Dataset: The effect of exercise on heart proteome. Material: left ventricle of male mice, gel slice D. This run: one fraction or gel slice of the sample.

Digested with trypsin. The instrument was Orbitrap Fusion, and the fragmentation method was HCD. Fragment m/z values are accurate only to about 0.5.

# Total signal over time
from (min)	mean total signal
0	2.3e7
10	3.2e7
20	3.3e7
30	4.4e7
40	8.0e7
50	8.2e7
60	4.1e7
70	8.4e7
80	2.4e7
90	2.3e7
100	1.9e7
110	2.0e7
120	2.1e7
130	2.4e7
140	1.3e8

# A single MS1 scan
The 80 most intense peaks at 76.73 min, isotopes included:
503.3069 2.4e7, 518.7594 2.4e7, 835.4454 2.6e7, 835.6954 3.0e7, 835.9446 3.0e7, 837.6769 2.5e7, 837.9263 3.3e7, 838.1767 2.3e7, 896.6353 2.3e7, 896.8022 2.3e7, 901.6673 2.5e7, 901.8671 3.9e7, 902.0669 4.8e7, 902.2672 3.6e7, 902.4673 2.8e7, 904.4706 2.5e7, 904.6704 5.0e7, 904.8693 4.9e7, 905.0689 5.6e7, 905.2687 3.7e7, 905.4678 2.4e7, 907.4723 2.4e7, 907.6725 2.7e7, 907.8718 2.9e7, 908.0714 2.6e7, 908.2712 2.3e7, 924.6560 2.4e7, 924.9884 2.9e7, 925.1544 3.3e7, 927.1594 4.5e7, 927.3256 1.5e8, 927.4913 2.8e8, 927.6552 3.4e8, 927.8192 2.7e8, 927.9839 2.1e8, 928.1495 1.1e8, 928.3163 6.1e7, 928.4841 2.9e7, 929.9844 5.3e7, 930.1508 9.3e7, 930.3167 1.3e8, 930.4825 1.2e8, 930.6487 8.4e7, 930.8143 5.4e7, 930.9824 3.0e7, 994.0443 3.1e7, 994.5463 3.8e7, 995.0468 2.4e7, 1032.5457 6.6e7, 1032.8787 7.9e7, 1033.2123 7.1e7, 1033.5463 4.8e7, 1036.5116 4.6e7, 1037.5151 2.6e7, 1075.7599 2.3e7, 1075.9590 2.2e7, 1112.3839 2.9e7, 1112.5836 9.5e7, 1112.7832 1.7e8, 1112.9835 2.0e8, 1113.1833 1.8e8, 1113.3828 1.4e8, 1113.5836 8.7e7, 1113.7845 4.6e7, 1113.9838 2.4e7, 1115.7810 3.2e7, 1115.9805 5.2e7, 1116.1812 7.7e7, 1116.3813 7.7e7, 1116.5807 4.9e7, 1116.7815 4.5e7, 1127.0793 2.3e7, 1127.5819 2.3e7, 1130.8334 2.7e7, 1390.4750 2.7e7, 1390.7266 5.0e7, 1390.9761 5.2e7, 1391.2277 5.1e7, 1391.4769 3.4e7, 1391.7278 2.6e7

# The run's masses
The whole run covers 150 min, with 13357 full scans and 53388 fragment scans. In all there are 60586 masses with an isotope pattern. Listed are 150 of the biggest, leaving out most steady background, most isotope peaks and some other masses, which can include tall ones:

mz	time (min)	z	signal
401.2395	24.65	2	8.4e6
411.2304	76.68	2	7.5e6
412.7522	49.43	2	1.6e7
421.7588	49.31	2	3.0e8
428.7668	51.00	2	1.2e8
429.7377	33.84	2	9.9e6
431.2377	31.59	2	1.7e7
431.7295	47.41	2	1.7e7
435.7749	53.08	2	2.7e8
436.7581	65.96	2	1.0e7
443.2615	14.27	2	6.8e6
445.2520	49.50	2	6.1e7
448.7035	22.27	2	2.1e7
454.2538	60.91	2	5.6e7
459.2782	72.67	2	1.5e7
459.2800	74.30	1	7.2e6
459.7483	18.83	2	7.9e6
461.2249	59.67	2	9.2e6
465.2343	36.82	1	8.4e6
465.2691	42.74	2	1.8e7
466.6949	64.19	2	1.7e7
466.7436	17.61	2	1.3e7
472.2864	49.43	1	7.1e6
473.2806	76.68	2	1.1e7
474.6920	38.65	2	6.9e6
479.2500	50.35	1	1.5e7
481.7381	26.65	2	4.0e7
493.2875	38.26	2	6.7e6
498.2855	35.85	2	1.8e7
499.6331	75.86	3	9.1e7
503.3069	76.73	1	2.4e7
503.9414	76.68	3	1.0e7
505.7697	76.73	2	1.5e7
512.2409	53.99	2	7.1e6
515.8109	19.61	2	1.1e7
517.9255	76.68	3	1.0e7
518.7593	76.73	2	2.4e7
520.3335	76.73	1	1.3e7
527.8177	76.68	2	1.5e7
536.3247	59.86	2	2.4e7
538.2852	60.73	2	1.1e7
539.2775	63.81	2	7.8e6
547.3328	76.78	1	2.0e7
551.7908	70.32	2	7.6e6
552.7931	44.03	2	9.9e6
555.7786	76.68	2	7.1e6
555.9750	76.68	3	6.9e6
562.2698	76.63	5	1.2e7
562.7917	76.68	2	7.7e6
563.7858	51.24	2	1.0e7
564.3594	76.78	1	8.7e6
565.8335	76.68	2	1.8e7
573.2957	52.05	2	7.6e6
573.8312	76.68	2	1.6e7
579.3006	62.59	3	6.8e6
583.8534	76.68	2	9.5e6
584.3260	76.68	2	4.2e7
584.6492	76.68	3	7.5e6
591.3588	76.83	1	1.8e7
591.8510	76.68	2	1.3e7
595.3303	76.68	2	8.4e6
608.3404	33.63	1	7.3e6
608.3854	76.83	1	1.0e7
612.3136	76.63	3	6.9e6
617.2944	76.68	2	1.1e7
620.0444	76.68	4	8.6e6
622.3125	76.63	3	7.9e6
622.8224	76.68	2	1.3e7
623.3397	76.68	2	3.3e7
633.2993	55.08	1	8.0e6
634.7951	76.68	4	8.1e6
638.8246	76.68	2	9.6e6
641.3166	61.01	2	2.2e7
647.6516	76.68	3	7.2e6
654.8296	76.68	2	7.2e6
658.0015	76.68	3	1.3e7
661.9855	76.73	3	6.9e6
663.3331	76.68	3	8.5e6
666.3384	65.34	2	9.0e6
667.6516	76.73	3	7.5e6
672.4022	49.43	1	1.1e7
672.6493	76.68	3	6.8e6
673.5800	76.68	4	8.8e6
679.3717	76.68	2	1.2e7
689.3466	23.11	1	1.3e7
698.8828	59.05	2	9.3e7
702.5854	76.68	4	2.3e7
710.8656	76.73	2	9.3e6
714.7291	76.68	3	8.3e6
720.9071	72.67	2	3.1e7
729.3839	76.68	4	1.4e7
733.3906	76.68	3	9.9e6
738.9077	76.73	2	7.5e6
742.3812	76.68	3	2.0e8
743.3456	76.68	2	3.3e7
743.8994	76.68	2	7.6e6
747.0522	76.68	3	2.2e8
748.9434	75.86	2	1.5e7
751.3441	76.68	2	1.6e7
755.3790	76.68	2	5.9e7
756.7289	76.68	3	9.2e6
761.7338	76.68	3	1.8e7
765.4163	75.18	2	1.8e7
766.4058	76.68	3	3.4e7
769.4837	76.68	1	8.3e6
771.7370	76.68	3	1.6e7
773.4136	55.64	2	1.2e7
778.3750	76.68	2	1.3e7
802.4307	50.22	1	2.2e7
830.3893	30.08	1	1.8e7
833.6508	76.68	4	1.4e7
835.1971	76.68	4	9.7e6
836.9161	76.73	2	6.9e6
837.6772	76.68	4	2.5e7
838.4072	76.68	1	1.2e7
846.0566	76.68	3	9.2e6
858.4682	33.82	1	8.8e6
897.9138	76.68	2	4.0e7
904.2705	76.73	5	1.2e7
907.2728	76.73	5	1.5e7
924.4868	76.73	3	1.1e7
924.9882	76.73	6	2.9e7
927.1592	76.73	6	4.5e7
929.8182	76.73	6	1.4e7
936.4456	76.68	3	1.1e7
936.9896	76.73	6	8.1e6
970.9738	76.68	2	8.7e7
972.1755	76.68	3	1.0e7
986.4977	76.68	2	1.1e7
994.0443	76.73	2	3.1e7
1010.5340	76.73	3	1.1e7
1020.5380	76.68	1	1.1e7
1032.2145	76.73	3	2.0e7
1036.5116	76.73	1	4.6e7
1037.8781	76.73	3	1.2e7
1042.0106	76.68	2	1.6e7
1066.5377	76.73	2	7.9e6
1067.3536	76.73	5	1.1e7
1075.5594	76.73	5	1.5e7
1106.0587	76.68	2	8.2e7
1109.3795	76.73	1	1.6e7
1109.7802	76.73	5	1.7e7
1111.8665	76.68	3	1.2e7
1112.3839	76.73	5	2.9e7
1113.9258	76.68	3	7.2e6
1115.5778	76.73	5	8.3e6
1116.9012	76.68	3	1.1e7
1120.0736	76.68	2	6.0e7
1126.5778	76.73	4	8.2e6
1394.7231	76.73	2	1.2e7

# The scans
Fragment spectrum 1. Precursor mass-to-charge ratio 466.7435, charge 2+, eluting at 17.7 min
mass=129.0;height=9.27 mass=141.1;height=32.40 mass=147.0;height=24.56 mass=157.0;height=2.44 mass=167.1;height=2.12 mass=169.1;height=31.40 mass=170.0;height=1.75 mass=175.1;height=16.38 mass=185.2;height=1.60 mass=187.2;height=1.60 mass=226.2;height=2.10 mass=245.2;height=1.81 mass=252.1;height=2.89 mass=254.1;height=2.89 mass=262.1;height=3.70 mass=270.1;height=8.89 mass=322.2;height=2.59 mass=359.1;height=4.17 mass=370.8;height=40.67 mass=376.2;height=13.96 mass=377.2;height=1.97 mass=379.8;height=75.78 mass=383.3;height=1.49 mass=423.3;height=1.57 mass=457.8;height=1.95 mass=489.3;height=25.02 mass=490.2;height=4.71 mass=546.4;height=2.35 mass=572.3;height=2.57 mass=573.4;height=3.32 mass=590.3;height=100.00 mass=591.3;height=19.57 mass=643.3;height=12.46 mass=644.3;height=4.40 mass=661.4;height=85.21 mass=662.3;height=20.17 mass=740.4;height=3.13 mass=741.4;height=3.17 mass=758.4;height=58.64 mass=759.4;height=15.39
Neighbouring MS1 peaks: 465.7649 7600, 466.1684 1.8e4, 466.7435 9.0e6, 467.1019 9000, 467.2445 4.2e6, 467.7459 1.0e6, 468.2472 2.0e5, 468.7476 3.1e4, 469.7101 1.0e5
Top hit: QSGIGLDSR (70%); or SSIVQQDR (10%)
Source protein: Apoptosis-inducing factor 3 (Aifm3, Q3TY86), if the peptide is right
Assignments, taking the likeliest candidate: 175.1 = y1, 262.1 = y2, 758.4 = b8, 157.0 = y1-H2O, 740.4 = b8-H2O, 741.4 = b8-NH3, 643.3 = y6-NH3 or a7, 759.4 = b8 13C

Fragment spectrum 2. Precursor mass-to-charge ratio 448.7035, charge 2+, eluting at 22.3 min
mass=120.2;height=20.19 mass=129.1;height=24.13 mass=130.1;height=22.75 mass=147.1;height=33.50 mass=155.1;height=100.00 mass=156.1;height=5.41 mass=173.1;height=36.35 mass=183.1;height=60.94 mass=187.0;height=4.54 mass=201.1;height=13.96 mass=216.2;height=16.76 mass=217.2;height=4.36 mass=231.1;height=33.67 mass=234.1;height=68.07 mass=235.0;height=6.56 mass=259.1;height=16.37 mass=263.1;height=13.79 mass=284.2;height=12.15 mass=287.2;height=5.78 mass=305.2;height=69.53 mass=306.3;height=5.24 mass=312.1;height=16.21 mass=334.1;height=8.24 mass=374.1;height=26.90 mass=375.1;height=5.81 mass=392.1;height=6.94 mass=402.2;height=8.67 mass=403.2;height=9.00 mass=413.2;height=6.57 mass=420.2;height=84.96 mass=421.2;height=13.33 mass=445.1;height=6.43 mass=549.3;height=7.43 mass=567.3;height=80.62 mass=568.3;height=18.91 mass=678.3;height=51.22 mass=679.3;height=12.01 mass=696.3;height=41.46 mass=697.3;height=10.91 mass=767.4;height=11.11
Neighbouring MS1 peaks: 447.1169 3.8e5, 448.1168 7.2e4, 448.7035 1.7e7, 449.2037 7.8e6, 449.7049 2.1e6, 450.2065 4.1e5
Top hit: EAEFDASK (99%)
Source protein: Myosin light chain 3 (Myl3, P09542)
Assignments: 147.1 = y1, 234.1 = y2, 305.2 = y3, 420.2 = y4, 567.3 = y5, 284.2 = y5(2+), 696.3 = y6, 767.4 = y7, 201.1 = b2, 129.1 = y1-H2O, 216.2 = y2-H2O, 287.2 = y3-H2O, 402.2 = y4-H2O, 403.2 = y4-NH3, 549.3 = y5-H2O, 183.1 = b2-H2O, 312.1 = b3-H2O, 173.1 = a2, 120.2 = immonium F, 421.2 = y4 13C, 568.3 = y5 13C, 697.3 = y6 13C

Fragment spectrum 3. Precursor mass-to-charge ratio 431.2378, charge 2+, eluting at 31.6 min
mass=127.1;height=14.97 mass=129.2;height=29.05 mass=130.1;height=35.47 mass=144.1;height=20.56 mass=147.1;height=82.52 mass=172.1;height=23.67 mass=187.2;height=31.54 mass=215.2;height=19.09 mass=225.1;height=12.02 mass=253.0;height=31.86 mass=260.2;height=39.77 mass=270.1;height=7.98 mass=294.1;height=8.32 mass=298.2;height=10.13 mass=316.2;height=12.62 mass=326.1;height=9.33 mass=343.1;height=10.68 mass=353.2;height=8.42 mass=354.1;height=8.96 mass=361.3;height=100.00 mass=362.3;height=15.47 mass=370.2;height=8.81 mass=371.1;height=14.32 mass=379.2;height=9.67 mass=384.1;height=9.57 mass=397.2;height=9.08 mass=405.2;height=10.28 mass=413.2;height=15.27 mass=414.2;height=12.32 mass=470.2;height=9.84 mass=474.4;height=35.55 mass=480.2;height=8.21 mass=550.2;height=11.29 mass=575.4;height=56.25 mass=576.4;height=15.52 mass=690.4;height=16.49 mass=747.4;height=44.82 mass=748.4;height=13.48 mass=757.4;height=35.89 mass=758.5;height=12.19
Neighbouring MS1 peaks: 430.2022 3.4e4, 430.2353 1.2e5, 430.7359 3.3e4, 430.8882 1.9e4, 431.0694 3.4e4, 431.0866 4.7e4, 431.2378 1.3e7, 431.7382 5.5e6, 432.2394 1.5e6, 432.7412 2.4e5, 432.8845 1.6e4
Top hit: NGDTITIK (99%)
Source protein: Fatty acid-binding protein, heart (Fabp3, P11404)
Assignments: 147.1 = y1, 260.2 = y2, 361.3 = y3, 474.4 = y4, 575.4 = y5, 690.4 = y6, 747.4 = y7, 172.1 = b2, 129.2 = y1-H2O, 130.1 = y1-NH3, 270.1 = b3-NH3, 370.2 = b4-H2O, 371.1 = b4-NH3, 144.1 = a2, 362.3 = y3 13C, 576.4 = y5 13C, 748.4 = y7 13C

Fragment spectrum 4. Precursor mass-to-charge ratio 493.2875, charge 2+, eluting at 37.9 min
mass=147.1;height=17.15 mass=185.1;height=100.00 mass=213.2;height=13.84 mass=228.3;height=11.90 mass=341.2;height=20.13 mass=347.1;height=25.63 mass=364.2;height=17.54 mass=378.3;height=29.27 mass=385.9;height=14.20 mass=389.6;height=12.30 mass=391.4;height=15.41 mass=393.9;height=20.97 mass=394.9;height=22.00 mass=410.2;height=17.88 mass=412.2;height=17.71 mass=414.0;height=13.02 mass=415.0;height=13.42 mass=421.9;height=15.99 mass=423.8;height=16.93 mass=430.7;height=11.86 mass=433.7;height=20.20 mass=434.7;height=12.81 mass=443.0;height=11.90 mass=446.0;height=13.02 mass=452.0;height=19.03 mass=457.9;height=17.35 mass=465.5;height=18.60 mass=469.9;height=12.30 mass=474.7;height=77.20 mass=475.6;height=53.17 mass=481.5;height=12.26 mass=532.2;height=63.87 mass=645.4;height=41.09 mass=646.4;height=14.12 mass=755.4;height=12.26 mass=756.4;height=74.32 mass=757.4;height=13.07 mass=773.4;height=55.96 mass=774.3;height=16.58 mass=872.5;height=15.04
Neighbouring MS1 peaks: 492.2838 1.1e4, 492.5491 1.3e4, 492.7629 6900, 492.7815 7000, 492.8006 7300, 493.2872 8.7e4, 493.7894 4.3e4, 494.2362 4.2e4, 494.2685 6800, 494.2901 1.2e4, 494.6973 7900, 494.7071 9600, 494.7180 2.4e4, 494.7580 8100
Top hit: LVQLGQAEK (99%)
Source protein: Ubiquinone biosynthesis protein COQ9, mitochondrial (Coq9, Q8K1Z0)
Assignments: 147.1 = y1, 347.1 = y3, 532.2 = y5, 645.4 = y6, 773.4 = y7, 872.5 = y8, 213.2 = b2, 341.2 = b3, 755.4 = y7-H2O, 185.1 = a2, 646.4 = y6 13C, 774.3 = y7 13C

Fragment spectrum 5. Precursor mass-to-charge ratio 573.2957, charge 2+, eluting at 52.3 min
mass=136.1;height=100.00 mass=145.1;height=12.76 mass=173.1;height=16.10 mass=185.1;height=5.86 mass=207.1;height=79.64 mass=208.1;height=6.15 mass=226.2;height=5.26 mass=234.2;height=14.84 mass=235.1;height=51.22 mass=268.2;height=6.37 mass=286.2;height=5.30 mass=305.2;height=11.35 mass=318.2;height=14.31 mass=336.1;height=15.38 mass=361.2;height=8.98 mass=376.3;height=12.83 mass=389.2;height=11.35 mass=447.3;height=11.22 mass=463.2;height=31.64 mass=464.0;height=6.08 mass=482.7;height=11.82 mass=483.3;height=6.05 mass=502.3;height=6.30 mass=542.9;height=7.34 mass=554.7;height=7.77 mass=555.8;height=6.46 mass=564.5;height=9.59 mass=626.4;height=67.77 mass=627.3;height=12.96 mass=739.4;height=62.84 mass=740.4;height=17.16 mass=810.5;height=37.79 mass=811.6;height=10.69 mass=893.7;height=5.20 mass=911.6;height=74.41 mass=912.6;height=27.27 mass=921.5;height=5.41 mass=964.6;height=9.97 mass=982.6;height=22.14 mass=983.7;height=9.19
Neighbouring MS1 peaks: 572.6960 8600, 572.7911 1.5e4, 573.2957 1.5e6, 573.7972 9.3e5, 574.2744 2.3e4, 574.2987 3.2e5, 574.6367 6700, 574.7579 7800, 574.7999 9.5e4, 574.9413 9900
Top hit: YATALYSAASK (99%)
Source protein: ATP synthase peripheral stalk subunit OSCP, mitochondrial (Atp5po, Q9DB20)
Assignments: 234.2 = y2, 305.2 = y3, 376.3 = y4, 463.2 = y5, 626.4 = y6, 739.4 = y7, 810.5 = y8, 911.6 = y9, 982.6 = y10, 235.1 = b2, 336.1 = b3, 447.3 = y9-H2O(2+), 964.6 = y10-H2O, 318.2 = b3-H2O, 389.2 = b4-H2O, 502.3 = b5-H2O, 207.1 = a2, 564.5 = prec-H2O(2+), 464.0 = y5 13C, 627.3 = y6 13C, 740.4 = y7 13C, 811.6 = y8 13C, 912.6 = y9 13C, 983.7 = y10 13C

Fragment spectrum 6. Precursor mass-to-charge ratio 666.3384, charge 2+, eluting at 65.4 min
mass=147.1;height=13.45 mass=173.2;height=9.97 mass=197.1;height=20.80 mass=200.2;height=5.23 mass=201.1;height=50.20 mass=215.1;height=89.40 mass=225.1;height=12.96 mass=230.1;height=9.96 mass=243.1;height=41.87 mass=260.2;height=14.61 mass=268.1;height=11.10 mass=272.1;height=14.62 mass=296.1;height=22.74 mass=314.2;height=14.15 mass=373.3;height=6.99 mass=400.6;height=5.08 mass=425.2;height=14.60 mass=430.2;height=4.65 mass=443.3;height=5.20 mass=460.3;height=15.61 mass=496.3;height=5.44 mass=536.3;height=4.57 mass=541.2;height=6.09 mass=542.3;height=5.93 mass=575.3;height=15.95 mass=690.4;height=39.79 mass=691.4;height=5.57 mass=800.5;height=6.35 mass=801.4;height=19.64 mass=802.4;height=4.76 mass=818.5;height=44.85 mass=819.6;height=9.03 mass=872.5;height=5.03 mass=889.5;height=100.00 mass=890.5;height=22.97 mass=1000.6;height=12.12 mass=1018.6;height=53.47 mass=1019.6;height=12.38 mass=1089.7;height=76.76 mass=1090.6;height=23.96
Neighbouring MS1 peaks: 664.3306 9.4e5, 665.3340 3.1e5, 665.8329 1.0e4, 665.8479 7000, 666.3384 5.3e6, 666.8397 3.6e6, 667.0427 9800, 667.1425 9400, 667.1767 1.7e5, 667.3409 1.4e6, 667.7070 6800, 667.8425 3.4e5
Top hit: ELAEAQDDSILK (99%)
Source protein: ATP synthase F(0) complex subunit e, mitochondrial (Atp5me, Q06185)
Assignments: 147.1 = y1, 260.2 = y2, 373.3 = y3, 460.3 = y4, 575.3 = y5, 690.4 = y6, 818.5 = y7, 889.5 = y8, 1018.6 = y9, 1089.7 = y10, 243.1 = b2, 314.2 = b3, 443.3 = b4, 800.5 = y7-H2O, 801.4 = y7-NH3, 1000.6 = y9-H2O, 536.3 = y10-H2O(2+), 225.1 = b2-H2O, 296.1 = b3-H2O, 425.2 = b4-H2O, 496.3 = b5-H2O, 215.1 = a2, 691.4 = y6 13C, 802.4 = y7-NH3 13C, 819.6 = y7 13C, 890.5 = y8 13C, 1019.6 = y9 13C, 1090.6 = y10 13C

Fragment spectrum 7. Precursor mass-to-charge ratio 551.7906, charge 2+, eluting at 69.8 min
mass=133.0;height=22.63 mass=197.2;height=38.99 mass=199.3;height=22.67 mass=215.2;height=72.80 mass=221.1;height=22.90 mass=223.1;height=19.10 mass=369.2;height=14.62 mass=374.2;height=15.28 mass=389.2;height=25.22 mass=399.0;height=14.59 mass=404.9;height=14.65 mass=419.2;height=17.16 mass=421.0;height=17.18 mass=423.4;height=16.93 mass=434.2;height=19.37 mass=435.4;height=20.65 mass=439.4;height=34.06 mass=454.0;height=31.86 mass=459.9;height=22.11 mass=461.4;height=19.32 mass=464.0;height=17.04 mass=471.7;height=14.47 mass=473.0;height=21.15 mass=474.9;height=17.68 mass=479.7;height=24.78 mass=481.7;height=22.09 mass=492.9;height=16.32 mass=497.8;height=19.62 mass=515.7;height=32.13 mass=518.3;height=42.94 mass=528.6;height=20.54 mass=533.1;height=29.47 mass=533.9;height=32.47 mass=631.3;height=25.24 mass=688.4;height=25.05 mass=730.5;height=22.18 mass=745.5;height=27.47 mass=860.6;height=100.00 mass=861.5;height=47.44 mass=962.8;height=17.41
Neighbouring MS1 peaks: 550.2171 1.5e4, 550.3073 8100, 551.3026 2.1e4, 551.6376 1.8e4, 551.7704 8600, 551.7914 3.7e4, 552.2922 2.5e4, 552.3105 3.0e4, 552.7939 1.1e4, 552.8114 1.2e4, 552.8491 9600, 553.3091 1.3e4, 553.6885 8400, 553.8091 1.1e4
Top hit: EIDGGLETLR (99%)
Source protein: Electron transfer flavoprotein subunit beta (Etfb, Q9DCW4)
Assignments: 389.2 = y3, 518.3 = y4, 631.3 = y5, 688.4 = y6, 745.5 = y7, 860.6 = y8, 215.2 = a2, 861.5 = y8 13C

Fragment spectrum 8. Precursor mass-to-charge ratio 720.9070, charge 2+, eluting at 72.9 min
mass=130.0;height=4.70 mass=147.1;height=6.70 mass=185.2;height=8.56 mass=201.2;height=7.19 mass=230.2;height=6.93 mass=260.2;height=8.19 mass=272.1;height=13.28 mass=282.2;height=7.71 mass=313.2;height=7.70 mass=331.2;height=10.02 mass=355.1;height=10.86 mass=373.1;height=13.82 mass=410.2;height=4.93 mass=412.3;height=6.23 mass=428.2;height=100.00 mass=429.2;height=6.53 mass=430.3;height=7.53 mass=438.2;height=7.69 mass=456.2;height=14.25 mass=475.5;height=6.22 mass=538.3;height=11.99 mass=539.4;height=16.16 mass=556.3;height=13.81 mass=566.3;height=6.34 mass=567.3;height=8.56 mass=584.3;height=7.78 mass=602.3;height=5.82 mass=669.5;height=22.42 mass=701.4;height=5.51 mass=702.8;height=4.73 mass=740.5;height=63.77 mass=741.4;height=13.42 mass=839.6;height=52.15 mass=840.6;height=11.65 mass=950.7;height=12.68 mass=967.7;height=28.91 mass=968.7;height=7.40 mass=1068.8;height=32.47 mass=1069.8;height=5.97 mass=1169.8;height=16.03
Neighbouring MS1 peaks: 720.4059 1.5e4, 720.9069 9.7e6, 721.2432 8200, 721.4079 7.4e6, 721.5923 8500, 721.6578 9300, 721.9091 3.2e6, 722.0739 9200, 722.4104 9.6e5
Top hit: GDVTTQVALQPALK (99%)
Source protein: Superoxide dismutase [Mn], mitochondrial (Sod2, P09671)
Assignments: 147.1 = y1, 260.2 = y2, 331.2 = y3, 428.2 = y4, 556.3 = y5, 669.5 = y6, 740.5 = y7, 839.6 = y8, 967.7 = y9, 1068.8 = y10, 1169.8 = y11, 272.1 = b3, 373.1 = b4, 602.3 = b6, 701.4 = b7, 130.0 = y1-NH3, 313.2 = y3-H2O, 410.2 = y4-H2O, 538.3 = y5-H2O, 539.4 = y5-NH3, 950.7 = y9-NH3, 355.1 = b4-H2O, 456.2 = b5-H2O, 584.3 = b6-H2O, 429.2 = y4 13C, 741.4 = y7 13C, 840.6 = y8 13C, 968.7 = y9 13C, 1069.8 = y10 13C

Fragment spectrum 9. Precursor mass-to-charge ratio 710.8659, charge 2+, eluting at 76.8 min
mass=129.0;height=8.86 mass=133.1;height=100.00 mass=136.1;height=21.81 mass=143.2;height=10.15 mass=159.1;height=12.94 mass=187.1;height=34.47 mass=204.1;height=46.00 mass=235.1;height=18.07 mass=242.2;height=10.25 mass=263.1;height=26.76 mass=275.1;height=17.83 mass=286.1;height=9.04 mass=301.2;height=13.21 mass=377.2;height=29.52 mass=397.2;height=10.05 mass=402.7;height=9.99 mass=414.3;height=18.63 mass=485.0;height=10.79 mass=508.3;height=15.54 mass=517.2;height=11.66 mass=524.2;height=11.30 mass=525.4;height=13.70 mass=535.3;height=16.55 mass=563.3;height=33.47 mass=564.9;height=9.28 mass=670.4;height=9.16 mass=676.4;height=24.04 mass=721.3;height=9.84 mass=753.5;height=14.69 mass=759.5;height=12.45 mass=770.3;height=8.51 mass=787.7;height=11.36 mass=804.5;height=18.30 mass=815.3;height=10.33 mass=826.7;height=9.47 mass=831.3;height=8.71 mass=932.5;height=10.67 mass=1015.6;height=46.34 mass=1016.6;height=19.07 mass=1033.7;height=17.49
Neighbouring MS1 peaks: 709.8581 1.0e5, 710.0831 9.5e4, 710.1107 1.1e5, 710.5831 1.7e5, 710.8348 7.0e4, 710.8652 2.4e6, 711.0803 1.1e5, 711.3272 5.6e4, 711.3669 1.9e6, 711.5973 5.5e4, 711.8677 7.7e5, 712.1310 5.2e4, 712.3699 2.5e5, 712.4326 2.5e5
Top hit: YVNWIQQTIAAN (99%)
Source protein: Trypsin (P00761, Sus scrofa), a common contaminant
Assignments: 133.1 = y1, 204.1 = y2, 275.1 = y3, 263.1 = b2, 377.2 = b3, 563.3 = b4, 676.4 = b5, 804.5 = b6, 932.5 = b7, 187.1 = y2-NH3, 1015.6 = b8-H2O, 235.1 = a2, 535.3 = a4, 159.1 = immonium W, 1016.6 = b8-H2O 13C

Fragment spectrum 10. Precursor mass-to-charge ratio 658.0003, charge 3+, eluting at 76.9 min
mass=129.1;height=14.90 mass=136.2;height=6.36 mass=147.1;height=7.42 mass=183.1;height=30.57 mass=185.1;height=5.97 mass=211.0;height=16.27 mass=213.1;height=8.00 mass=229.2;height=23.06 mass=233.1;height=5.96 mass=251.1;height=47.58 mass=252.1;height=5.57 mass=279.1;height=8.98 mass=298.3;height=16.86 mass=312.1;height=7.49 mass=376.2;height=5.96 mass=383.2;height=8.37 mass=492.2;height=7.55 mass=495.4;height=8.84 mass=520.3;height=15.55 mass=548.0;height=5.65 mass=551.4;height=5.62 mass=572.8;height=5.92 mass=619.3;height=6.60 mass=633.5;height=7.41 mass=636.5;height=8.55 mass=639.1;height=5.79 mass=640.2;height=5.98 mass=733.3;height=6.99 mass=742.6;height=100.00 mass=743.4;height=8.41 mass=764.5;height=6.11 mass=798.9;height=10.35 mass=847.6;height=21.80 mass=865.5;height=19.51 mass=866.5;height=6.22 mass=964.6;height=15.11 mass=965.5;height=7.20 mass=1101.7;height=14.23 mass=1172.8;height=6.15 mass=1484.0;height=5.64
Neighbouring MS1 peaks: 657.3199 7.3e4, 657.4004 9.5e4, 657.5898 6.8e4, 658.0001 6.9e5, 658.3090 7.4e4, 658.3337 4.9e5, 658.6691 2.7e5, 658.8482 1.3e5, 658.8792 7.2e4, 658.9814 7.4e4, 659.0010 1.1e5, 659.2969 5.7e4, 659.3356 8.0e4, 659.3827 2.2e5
Top hit: DYPLPDVAHVTMLSASQK (99%)
Source protein: Cytochrome c oxidase subunit 4 isoform 1, mitochondrial (Cox4i1, P19783)
Assignments: 147.1 = y1, 520.3 = y5, 633.5 = y6, 764.5 = y7, 865.5 = y8, 964.6 = y9, 1101.7 = y10, 551.4 = y10(2+), 1172.8 = y11, 636.5 = y12(2+), 1484.0 = y14, 742.6 = y14(2+), 495.4 = y14(3+), 798.9 = y15(2+), 847.6 = y16(2+), 279.1 = b2, 376.2 = b3, 129.1 = y1-H2O, 733.3 = y14-H2O(2+), 251.1 = a2, 136.2 = immonium Y, 866.5 = y8 13C, 965.5 = y9 13C

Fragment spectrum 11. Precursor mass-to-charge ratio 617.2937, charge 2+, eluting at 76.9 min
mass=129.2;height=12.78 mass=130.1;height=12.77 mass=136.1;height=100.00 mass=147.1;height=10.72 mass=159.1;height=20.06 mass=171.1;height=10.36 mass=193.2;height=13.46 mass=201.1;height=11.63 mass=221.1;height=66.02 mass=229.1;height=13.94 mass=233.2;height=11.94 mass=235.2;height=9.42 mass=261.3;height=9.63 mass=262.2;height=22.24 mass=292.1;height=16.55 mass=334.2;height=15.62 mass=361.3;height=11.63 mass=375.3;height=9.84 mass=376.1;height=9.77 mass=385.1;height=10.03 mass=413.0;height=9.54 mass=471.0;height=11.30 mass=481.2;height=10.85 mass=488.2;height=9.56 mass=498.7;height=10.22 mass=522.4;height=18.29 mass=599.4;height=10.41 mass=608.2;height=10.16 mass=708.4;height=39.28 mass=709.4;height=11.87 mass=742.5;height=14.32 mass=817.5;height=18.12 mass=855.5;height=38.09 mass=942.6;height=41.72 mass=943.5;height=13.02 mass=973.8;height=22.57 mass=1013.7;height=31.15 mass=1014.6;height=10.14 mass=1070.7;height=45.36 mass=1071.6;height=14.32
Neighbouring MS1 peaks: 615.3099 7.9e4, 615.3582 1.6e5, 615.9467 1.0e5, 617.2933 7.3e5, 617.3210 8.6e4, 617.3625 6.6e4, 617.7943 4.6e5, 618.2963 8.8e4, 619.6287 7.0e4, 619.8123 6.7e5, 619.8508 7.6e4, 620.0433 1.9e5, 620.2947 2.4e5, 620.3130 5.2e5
Top hit: YGASFGEFIDK (99%)
Source protein: ATP synthase peripheral stalk subunit b, mitochondrial (Atp5pb, Q9CQQ7)
Assignments: 147.1 = y1, 262.2 = y2, 375.3 = y3, 522.4 = y4, 708.4 = y6, 855.5 = y7, 942.6 = y8, 1013.7 = y9, 1070.7 = y10, 221.1 = b2, 292.1 = b3, 129.2 = y1-H2O, 361.3 = b4-H2O, 193.2 = a2, 608.2 = prec-H2O(2+), 709.4 = y6 13C, 943.5 = y8 13C, 1014.6 = y9 13C, 1071.6 = y10 13C

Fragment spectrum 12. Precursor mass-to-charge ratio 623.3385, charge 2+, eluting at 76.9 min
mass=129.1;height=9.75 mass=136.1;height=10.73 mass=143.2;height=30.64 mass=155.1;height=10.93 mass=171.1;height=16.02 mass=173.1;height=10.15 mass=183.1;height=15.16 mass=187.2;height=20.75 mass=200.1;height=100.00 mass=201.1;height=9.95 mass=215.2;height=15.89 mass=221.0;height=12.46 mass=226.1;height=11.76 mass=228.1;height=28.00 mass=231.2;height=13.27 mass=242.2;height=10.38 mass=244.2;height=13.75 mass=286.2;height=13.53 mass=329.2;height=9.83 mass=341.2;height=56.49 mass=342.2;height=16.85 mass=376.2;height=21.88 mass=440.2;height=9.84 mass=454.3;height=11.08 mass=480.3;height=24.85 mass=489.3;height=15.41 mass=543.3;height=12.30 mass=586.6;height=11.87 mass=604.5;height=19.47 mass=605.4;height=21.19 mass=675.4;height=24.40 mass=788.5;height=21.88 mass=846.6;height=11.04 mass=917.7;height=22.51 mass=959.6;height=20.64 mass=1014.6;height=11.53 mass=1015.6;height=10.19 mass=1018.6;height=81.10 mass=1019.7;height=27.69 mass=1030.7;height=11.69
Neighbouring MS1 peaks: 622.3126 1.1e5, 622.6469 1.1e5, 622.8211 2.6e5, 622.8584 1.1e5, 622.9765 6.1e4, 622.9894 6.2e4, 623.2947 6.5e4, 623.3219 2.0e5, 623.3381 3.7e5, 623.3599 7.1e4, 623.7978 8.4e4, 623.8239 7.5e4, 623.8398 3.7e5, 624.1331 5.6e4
Top hit: NITEIADLTQK (99%)
Source protein: Troponin I, cardiac muscle (Tnni3, P48787)
Assignments: 376.2 = y3, 489.3 = y4, 604.5 = y5, 675.4 = y6, 788.5 = y7, 917.7 = y8, 1018.6 = y9, 228.1 = b2, 329.2 = b3, 129.1 = y1-H2O, 440.2 = b4-H2O, 200.1 = a2, 1019.7 = y9 13C

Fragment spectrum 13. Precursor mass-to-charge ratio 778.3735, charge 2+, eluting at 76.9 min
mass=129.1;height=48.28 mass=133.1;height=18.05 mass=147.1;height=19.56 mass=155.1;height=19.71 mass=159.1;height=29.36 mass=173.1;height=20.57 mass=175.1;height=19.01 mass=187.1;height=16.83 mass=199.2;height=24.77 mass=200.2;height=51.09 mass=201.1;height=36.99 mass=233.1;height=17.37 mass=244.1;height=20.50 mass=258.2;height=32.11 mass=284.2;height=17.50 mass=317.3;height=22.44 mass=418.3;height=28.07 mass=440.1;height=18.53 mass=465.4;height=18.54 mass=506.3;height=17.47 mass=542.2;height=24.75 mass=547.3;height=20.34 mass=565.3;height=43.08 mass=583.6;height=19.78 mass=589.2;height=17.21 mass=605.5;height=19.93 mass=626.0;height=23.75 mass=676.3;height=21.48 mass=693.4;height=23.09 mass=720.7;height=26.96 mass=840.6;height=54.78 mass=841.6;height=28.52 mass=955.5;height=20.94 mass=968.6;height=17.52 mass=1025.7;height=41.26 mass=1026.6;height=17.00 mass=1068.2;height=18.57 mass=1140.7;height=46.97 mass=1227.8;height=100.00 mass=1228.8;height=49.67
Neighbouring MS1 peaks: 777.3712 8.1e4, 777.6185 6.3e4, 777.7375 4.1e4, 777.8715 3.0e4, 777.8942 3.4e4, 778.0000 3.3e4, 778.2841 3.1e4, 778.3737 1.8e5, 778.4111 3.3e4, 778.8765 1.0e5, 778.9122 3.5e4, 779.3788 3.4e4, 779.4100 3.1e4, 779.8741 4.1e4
Top hit: AGAESDGQFQFTGIK (99%)
Source protein: ATP synthase F(0) complex subunit k, mitochondrial (Atp5mk, Q78IK2)
Assignments: 147.1 = y1, 317.3 = y3, 418.3 = y4, 565.3 = y5, 693.4 = y6, 840.6 = y7, 968.6 = y8, 1025.7 = y9, 1140.7 = y10, 1227.8 = y11, 129.1 = b2, 200.2 = b3, 547.3 = y5-H2O, 605.5 = y11-H2O(2+), 841.6 = y7 13C, 1026.6 = y9 13C, 1228.8 = y11 13C

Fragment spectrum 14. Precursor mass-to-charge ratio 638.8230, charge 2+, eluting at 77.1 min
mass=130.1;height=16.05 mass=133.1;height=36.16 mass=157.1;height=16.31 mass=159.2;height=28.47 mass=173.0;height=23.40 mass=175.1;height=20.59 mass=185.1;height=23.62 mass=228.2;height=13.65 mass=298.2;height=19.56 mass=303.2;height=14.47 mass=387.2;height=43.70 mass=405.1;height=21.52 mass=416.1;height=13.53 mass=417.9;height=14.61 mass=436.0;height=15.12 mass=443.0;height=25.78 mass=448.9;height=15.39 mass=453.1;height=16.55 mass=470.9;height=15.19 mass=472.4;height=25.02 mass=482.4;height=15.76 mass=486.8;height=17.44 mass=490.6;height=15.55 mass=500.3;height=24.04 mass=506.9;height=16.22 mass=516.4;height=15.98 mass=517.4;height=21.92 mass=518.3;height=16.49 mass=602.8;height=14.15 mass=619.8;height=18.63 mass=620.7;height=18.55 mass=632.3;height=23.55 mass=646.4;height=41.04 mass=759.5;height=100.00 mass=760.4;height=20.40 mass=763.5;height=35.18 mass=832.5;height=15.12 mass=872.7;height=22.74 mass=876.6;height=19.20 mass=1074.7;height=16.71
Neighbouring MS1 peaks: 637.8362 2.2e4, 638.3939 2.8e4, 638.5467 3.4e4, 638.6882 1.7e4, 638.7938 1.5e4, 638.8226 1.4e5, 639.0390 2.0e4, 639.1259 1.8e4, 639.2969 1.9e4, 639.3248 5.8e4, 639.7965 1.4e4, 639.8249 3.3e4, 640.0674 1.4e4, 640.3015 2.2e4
Top hit: DSDSILETLQR (99%)
Source protein: NADH dehydrogenase [ubiquinone] flavoprotein 2, mitochondrial (Ndufv2, Q9D6J6)
Assignments: 303.2 = y2, 416.1 = y3, 517.4 = y4, 646.4 = y5, 759.5 = y6, 872.7 = y7, 1074.7 = y9, 405.1 = b4, 157.1 = y1-H2O, 185.1 = b2-H2O, 387.2 = b4-H2O, 175.1 = y1 or a2, 500.3 = b5-H2O or y4-NH3

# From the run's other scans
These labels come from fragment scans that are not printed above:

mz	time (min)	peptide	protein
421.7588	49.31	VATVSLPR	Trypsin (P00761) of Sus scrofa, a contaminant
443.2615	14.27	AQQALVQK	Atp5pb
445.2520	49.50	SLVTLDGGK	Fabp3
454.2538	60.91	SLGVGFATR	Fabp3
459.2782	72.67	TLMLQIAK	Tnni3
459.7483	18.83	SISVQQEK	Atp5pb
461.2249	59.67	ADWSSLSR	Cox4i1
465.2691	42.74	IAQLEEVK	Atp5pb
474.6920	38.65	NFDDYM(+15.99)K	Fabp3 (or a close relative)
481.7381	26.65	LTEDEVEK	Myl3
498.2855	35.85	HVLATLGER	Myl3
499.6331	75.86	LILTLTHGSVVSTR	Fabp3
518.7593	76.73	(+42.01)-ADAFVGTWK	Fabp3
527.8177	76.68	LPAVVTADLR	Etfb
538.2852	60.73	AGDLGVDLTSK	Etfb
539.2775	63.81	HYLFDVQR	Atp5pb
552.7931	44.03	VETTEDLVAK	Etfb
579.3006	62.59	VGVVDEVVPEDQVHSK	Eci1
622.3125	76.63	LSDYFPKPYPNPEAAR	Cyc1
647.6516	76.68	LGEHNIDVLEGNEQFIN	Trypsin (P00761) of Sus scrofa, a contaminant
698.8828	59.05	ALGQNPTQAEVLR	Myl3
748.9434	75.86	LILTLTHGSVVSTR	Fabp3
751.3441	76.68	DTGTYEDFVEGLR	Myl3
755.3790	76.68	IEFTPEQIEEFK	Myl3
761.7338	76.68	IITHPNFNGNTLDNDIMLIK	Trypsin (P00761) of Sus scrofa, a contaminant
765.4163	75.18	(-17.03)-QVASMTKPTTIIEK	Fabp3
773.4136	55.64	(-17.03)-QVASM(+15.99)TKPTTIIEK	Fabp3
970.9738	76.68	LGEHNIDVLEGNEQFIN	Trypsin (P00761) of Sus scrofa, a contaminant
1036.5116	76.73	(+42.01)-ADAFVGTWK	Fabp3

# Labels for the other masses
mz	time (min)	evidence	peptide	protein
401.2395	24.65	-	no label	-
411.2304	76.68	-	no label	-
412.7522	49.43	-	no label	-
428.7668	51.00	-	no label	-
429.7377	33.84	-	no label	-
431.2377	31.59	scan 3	NGDTITIK	Fabp3
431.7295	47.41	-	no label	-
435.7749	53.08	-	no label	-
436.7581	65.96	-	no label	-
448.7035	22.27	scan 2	EAEFDASK	Myl3
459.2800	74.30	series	probably a PEG-type polymer or detergent, in a series with steps of C2H4O	-
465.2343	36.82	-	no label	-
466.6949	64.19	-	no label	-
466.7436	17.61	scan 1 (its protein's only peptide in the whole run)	QSGIGLDSR (uncertain)	Aifm3, if the peptide is right (rests on one peptide)
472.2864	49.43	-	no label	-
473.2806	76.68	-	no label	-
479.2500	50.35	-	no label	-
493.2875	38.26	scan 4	LVQLGQAEK	Coq9
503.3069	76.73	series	probably a PEG-type polymer or detergent, in a series with steps of C2H4O	-
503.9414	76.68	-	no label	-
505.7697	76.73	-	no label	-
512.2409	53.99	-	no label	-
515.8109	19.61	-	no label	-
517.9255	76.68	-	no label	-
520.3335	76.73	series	probably a PEG-type polymer or detergent, in a series with steps of C2H4O	-
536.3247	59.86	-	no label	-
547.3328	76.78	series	probably a PEG-type polymer or detergent, in a series with steps of C2H4O	-
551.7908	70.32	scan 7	EIDGGLETLR	Etfb
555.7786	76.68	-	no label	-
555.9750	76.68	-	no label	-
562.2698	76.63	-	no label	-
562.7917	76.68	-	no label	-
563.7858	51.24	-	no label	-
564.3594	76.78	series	probably a PEG-type polymer or detergent, in a series with steps of C2H4O	-
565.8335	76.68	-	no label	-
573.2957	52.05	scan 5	YATALYSAASK	Atp5po
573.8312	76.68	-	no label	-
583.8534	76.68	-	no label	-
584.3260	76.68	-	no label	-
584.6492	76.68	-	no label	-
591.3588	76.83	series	probably a PEG-type polymer or detergent, in a series with steps of C2H4O	-
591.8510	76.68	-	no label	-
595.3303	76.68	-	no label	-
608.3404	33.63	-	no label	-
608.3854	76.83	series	probably a PEG-type polymer or detergent, in a series with steps of C2H4O	-
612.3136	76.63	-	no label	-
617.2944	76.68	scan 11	YGASFGEFIDK	Atp5pb
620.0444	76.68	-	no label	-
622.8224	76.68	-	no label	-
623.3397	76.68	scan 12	NITEIADLTQK	Tnni3
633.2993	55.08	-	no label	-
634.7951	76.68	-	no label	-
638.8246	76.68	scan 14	DSDSILETLQR	Ndufv2
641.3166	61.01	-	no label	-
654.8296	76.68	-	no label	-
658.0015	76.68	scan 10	DYPLPDVAHVTMLSASQK	Cox4i1
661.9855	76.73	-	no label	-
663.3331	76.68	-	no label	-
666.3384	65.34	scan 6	ELAEAQDDSILK	Atp5me
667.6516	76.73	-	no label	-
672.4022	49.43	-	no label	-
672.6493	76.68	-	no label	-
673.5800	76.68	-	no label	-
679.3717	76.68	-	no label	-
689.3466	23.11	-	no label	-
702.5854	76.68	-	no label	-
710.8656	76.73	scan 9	YVNWIQQTIAAN	Trypsin (P00761) of Sus scrofa, a contaminant
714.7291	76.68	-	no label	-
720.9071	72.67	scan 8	GDVTTQVALQPALK	Sod2
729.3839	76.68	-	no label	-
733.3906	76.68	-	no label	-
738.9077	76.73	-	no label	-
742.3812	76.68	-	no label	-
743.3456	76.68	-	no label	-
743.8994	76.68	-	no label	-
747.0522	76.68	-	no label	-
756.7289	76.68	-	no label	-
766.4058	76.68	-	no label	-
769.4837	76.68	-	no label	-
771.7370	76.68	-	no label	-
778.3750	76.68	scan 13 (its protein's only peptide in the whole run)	AGAESDGQFQFTGIK	Atp5mk (rests on one peptide)
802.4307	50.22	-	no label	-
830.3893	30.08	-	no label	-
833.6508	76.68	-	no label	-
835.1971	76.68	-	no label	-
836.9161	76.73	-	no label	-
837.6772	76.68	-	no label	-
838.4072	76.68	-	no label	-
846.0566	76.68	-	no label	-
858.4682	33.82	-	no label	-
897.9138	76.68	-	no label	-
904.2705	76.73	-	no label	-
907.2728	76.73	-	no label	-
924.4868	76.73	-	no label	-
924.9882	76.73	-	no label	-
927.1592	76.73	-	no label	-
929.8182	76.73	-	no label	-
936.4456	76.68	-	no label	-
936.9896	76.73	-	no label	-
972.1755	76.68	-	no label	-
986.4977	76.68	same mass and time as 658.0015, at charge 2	DYPLPDVAHVTMLSASQK	Cox4i1
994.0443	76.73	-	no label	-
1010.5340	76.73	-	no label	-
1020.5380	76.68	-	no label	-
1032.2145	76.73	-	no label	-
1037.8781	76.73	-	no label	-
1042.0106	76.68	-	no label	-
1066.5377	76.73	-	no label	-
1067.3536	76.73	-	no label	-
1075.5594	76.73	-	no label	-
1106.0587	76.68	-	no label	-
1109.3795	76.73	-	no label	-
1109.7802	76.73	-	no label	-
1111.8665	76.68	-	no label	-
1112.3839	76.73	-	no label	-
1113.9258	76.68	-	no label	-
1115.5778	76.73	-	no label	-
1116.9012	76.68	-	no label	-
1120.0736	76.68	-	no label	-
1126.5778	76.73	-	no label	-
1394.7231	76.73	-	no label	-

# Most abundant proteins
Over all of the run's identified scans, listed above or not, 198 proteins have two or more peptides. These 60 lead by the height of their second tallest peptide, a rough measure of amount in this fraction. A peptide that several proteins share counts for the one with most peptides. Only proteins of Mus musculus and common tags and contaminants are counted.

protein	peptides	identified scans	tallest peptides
Trypsin (P00761, Sus scrofa), a common contaminant	6	86	3.0e8 2.4e8 8.7e7
Myosin light chain 3 (Myl3, P09542)	15	126	9.3e7 5.9e7 4.6e7
Fatty acid-binding protein, heart (Fabp3, P11404)	8	42	6.1e7 5.6e7 4.1e7
Troponin I, cardiac muscle (Tnni3, P48787)	8	31	3.3e7 1.5e7 5.5e6
Cytochrome c oxidase subunit 4 isoform 1, mitochondrial (Cox4i1, P19783)	6	19	3.3e7 1.3e7 9.2e6
ATP synthase peripheral stalk subunit b, mitochondrial (Atp5pb, Q9CQQ7)	14	40	1.8e7 1.1e7 7.9e6
Electron transfer flavoprotein subunit beta (Etfb, Q9DCW4)	10	30	1.5e7 1.1e7 9.9e6
Cytochrome c1, heme protein, mitochondrial (Cyc1, Q9D0M3)	6	9	7.9e6 6.4e6 1.0e6
ATP synthase peripheral stalk subunit OSCP, mitochondrial (Atp5po, Q9DB20)	5	19	7.6e6 5.8e6 5.6e6
Actin, alpha cardiac muscle 1 (Actc1, P68033) (or a close relative)	11	25	5.8e6 5.6e6 3.4e6
Superoxide dismutase [Mn], mitochondrial (Sod2, P09671)	7	25	3.1e7 5.6e6 2.8e6
Ubiquinone biosynthesis protein COQ9, mitochondrial (Coq9, Q8K1Z0)	10	41	6.7e6 4.6e6 2.3e6
Thioredoxin-dependent peroxide reductase, mitochondrial (Prdx3, P20108)	7	21	5.0e6 4.2e6 3.6e6
Triosephosphate isomerase (Tpi1, P17751)	5	17	4.4e6 4.2e6 3.9e6
ATP synthase peripheral stalk subunit d, mitochondrial (Atp5pd, Q9DCX2)	8	18	5.4e6 4.1e6 3.5e6
ATP synthase F(0) complex subunit e, mitochondrial (Atp5me, Q06185)	3	4	9.0e6 4.0e6 1.0e6
Cytochrome c oxidase subunit 5B, mitochondrial (Cox5b, P19536)	9	32	4.9e6 3.8e6 3.5e6
Alpha-crystallin B chain (Cryab, P23927)	6	15	4.6e6 3.8e6 2.6e6
Glutathione S-transferase Mu 2 (Gstm2, P15626)	8	13	3.9e6 3.4e6 9.4e5
Glutamine amidotransferase-like class 1 domain-containing protein 3, mitochondrial (Gatd3, Q9D172)	5	8	6.0e6 3.2e6 3.0e6
Succinate dehydrogenase [ubiquinone] iron-sulfur subunit, mitochondrial (Sdhb, Q9CQA3)	7	12	3.5e6 3.0e6 2.8e6
Cytochrome c oxidase subunit 2 (Mtco2, P00405)	4	6	1.7e7 2.9e6 6.7e5
Phosphoglycerate mutase 2 (Pgam2, O70250)	10	25	2.7e6 2.4e6 2.0e6
Malate dehydrogenase, mitochondrial (Mdh2, P08249)	6	12	3.4e6 2.2e6 2.0e6
Cytochrome c oxidase subunit 6C (Cox6c, Q9CPQ1)	5	10	2.4e6 2.2e6 2.8e5
NADH dehydrogenase [ubiquinone] iron-sulfur protein 4, mitochondrial (Ndufs4, Q9CXZ1)	3	5	4.0e6 2.2e6 7.4e5
NADH dehydrogenase [ubiquinone] 1 alpha subcomplex subunit 12 (Ndufa12, Q7TMF3)	5	12	4.3e6 2.1e6 1.7e6
Adenylate kinase isoenzyme 1 (Ak1, Q9R0Y5)	5	12	3.1e6 2.0e6 1.2e6
Phosphatidylethanolamine-binding protein 1 (Pebp1, P70296)	2	3	4.4e6 2.0e6
Malate dehydrogenase, cytoplasmic (Mdh1, P14152)	7	12	2.1e6 1.9e6 6.5e5
Cytochrome c oxidase subunit NDUFA4 (Ndufa4, Q62425)	4	9	6.5e6 1.9e6 1.1e6
Protein NipSnap homolog 2 (Nipsnap2, O55126)	11	16	4.1e6 1.8e6 1.3e6
Apolipoprotein A-I (Apoa1, Q00623)	8	12	2.5e6 1.8e6 1.5e6
NADH dehydrogenase [ubiquinone] 1 beta subcomplex subunit 4 (Ndufb4, Q9CQC7)	4	10	2.6e6 1.7e6 4.8e5
MICOS complex subunit Mic19 (Chchd3, Q9CRB9)	6	10	2.1e6 1.5e6 1.2e6
14-3-3 protein epsilon (Ywhae, P62259)	11	20	5.2e6 1.4e6 1.2e6
Superoxide dismutase [Cu-Zn] (Sod1, P08228)	3	6	1.8e6 1.4e6 8.1e4
Glutathione S-transferase Mu 1 (Gstm1, P10649)	6	11	1.8e6 1.3e6 1.1e6
Nucleoside diphosphate kinase B (Nme2, Q01768)	3	10	1.4e6 1.1e6 1.0e6
L-lactate dehydrogenase B chain (Ldhb, P16125)	5	7	1.4e6 1.1e6 8.4e5
Enoyl-CoA delta isomerase 1, mitochondrial (Eci1, P42125)	6	16	6.8e6 1.0e6 7.5e5
Fructose-bisphosphate aldolase A (Aldoa, P05064)	7	8	1.8e6 1.0e6 5.0e5
NADH dehydrogenase [ubiquinone] iron-sulfur protein 6, mitochondrial (Ndufs6, P52503)	4	6	1.4e6 9.9e5 4.8e5
Ferritin heavy chain (Fth1, P09528)	5	8	2.2e6 9.4e5 4.0e5
NADH dehydrogenase [ubiquinone] 1 alpha subcomplex subunit 13 (Ndufa13, Q9ERS2)	3	6	1.4e6 9.4e5 6.6e4
Fatty acid-binding protein, adipocyte (Fabp4, P04117)	3	4	1.4e6 9.2e5 8.8e5
Cytochrome c, somatic (Cycs, P62897)	3	6	2.1e6 8.2e5 4.8e4
Peroxiredoxin-2 (Prdx2, Q61171)	4	6	1.8e6 8.1e5 2.9e5
Hydroxyacyl-coenzyme A dehydrogenase, mitochondrial (Hadh, Q61425)	6	8	1.1e6 7.9e5 4.4e5
NADH dehydrogenase [ubiquinone] flavoprotein 2, mitochondrial (Ndufv2, Q9D6J6)	4	17	9.6e6 7.8e5 4.4e5
NADH dehydrogenase [ubiquinone] 1 alpha subcomplex subunit 7 (Ndufa7, Q9Z1P6)	4	6	1.0e6 7.8e5 2.4e5
NADH dehydrogenase [ubiquinone] iron-sulfur protein 3, mitochondrial (Ndufs3, Q9DCT2)	8	9	2.0e6 7.7e5 2.3e5
Glutathione S-transferase kappa 1 (Gstk1, Q9DCM2)	6	11	7.7e5 7.6e5 4.2e5
ATP synthase F(1) complex subunit alpha, mitochondrial (Atp5f1a, Q03265)	10	14	1.1e6 7.5e5 4.4e5
Cytochrome b-c1 complex subunit Rieske, mitochondrial (Uqcrfs1, Q9CR68)	6	7	1.1e6 7.2e5 2.5e5
Receptor expression-enhancing protein (Reep5, G3X8R0)	2	3	8.1e5 7.1e5
Hemoglobin subunit beta-1 (Hbb-b1, P02088) (or a close relative)	3	3	9.6e5 6.9e5 0
Myoglobin (Mb, P04247)	4	25	7.3e5 6.6e5 8.8e4
NADH dehydrogenase [ubiquinone] iron-sulfur protein 5 (Ndufs5, Q99LY9)	2	2	2.2e6 6.6e5
Ubiquitin-ribosomal protein eS31 fusion protein (Rps27a, P62983) (or a close relative)	2	2	1.4e6 6.3e5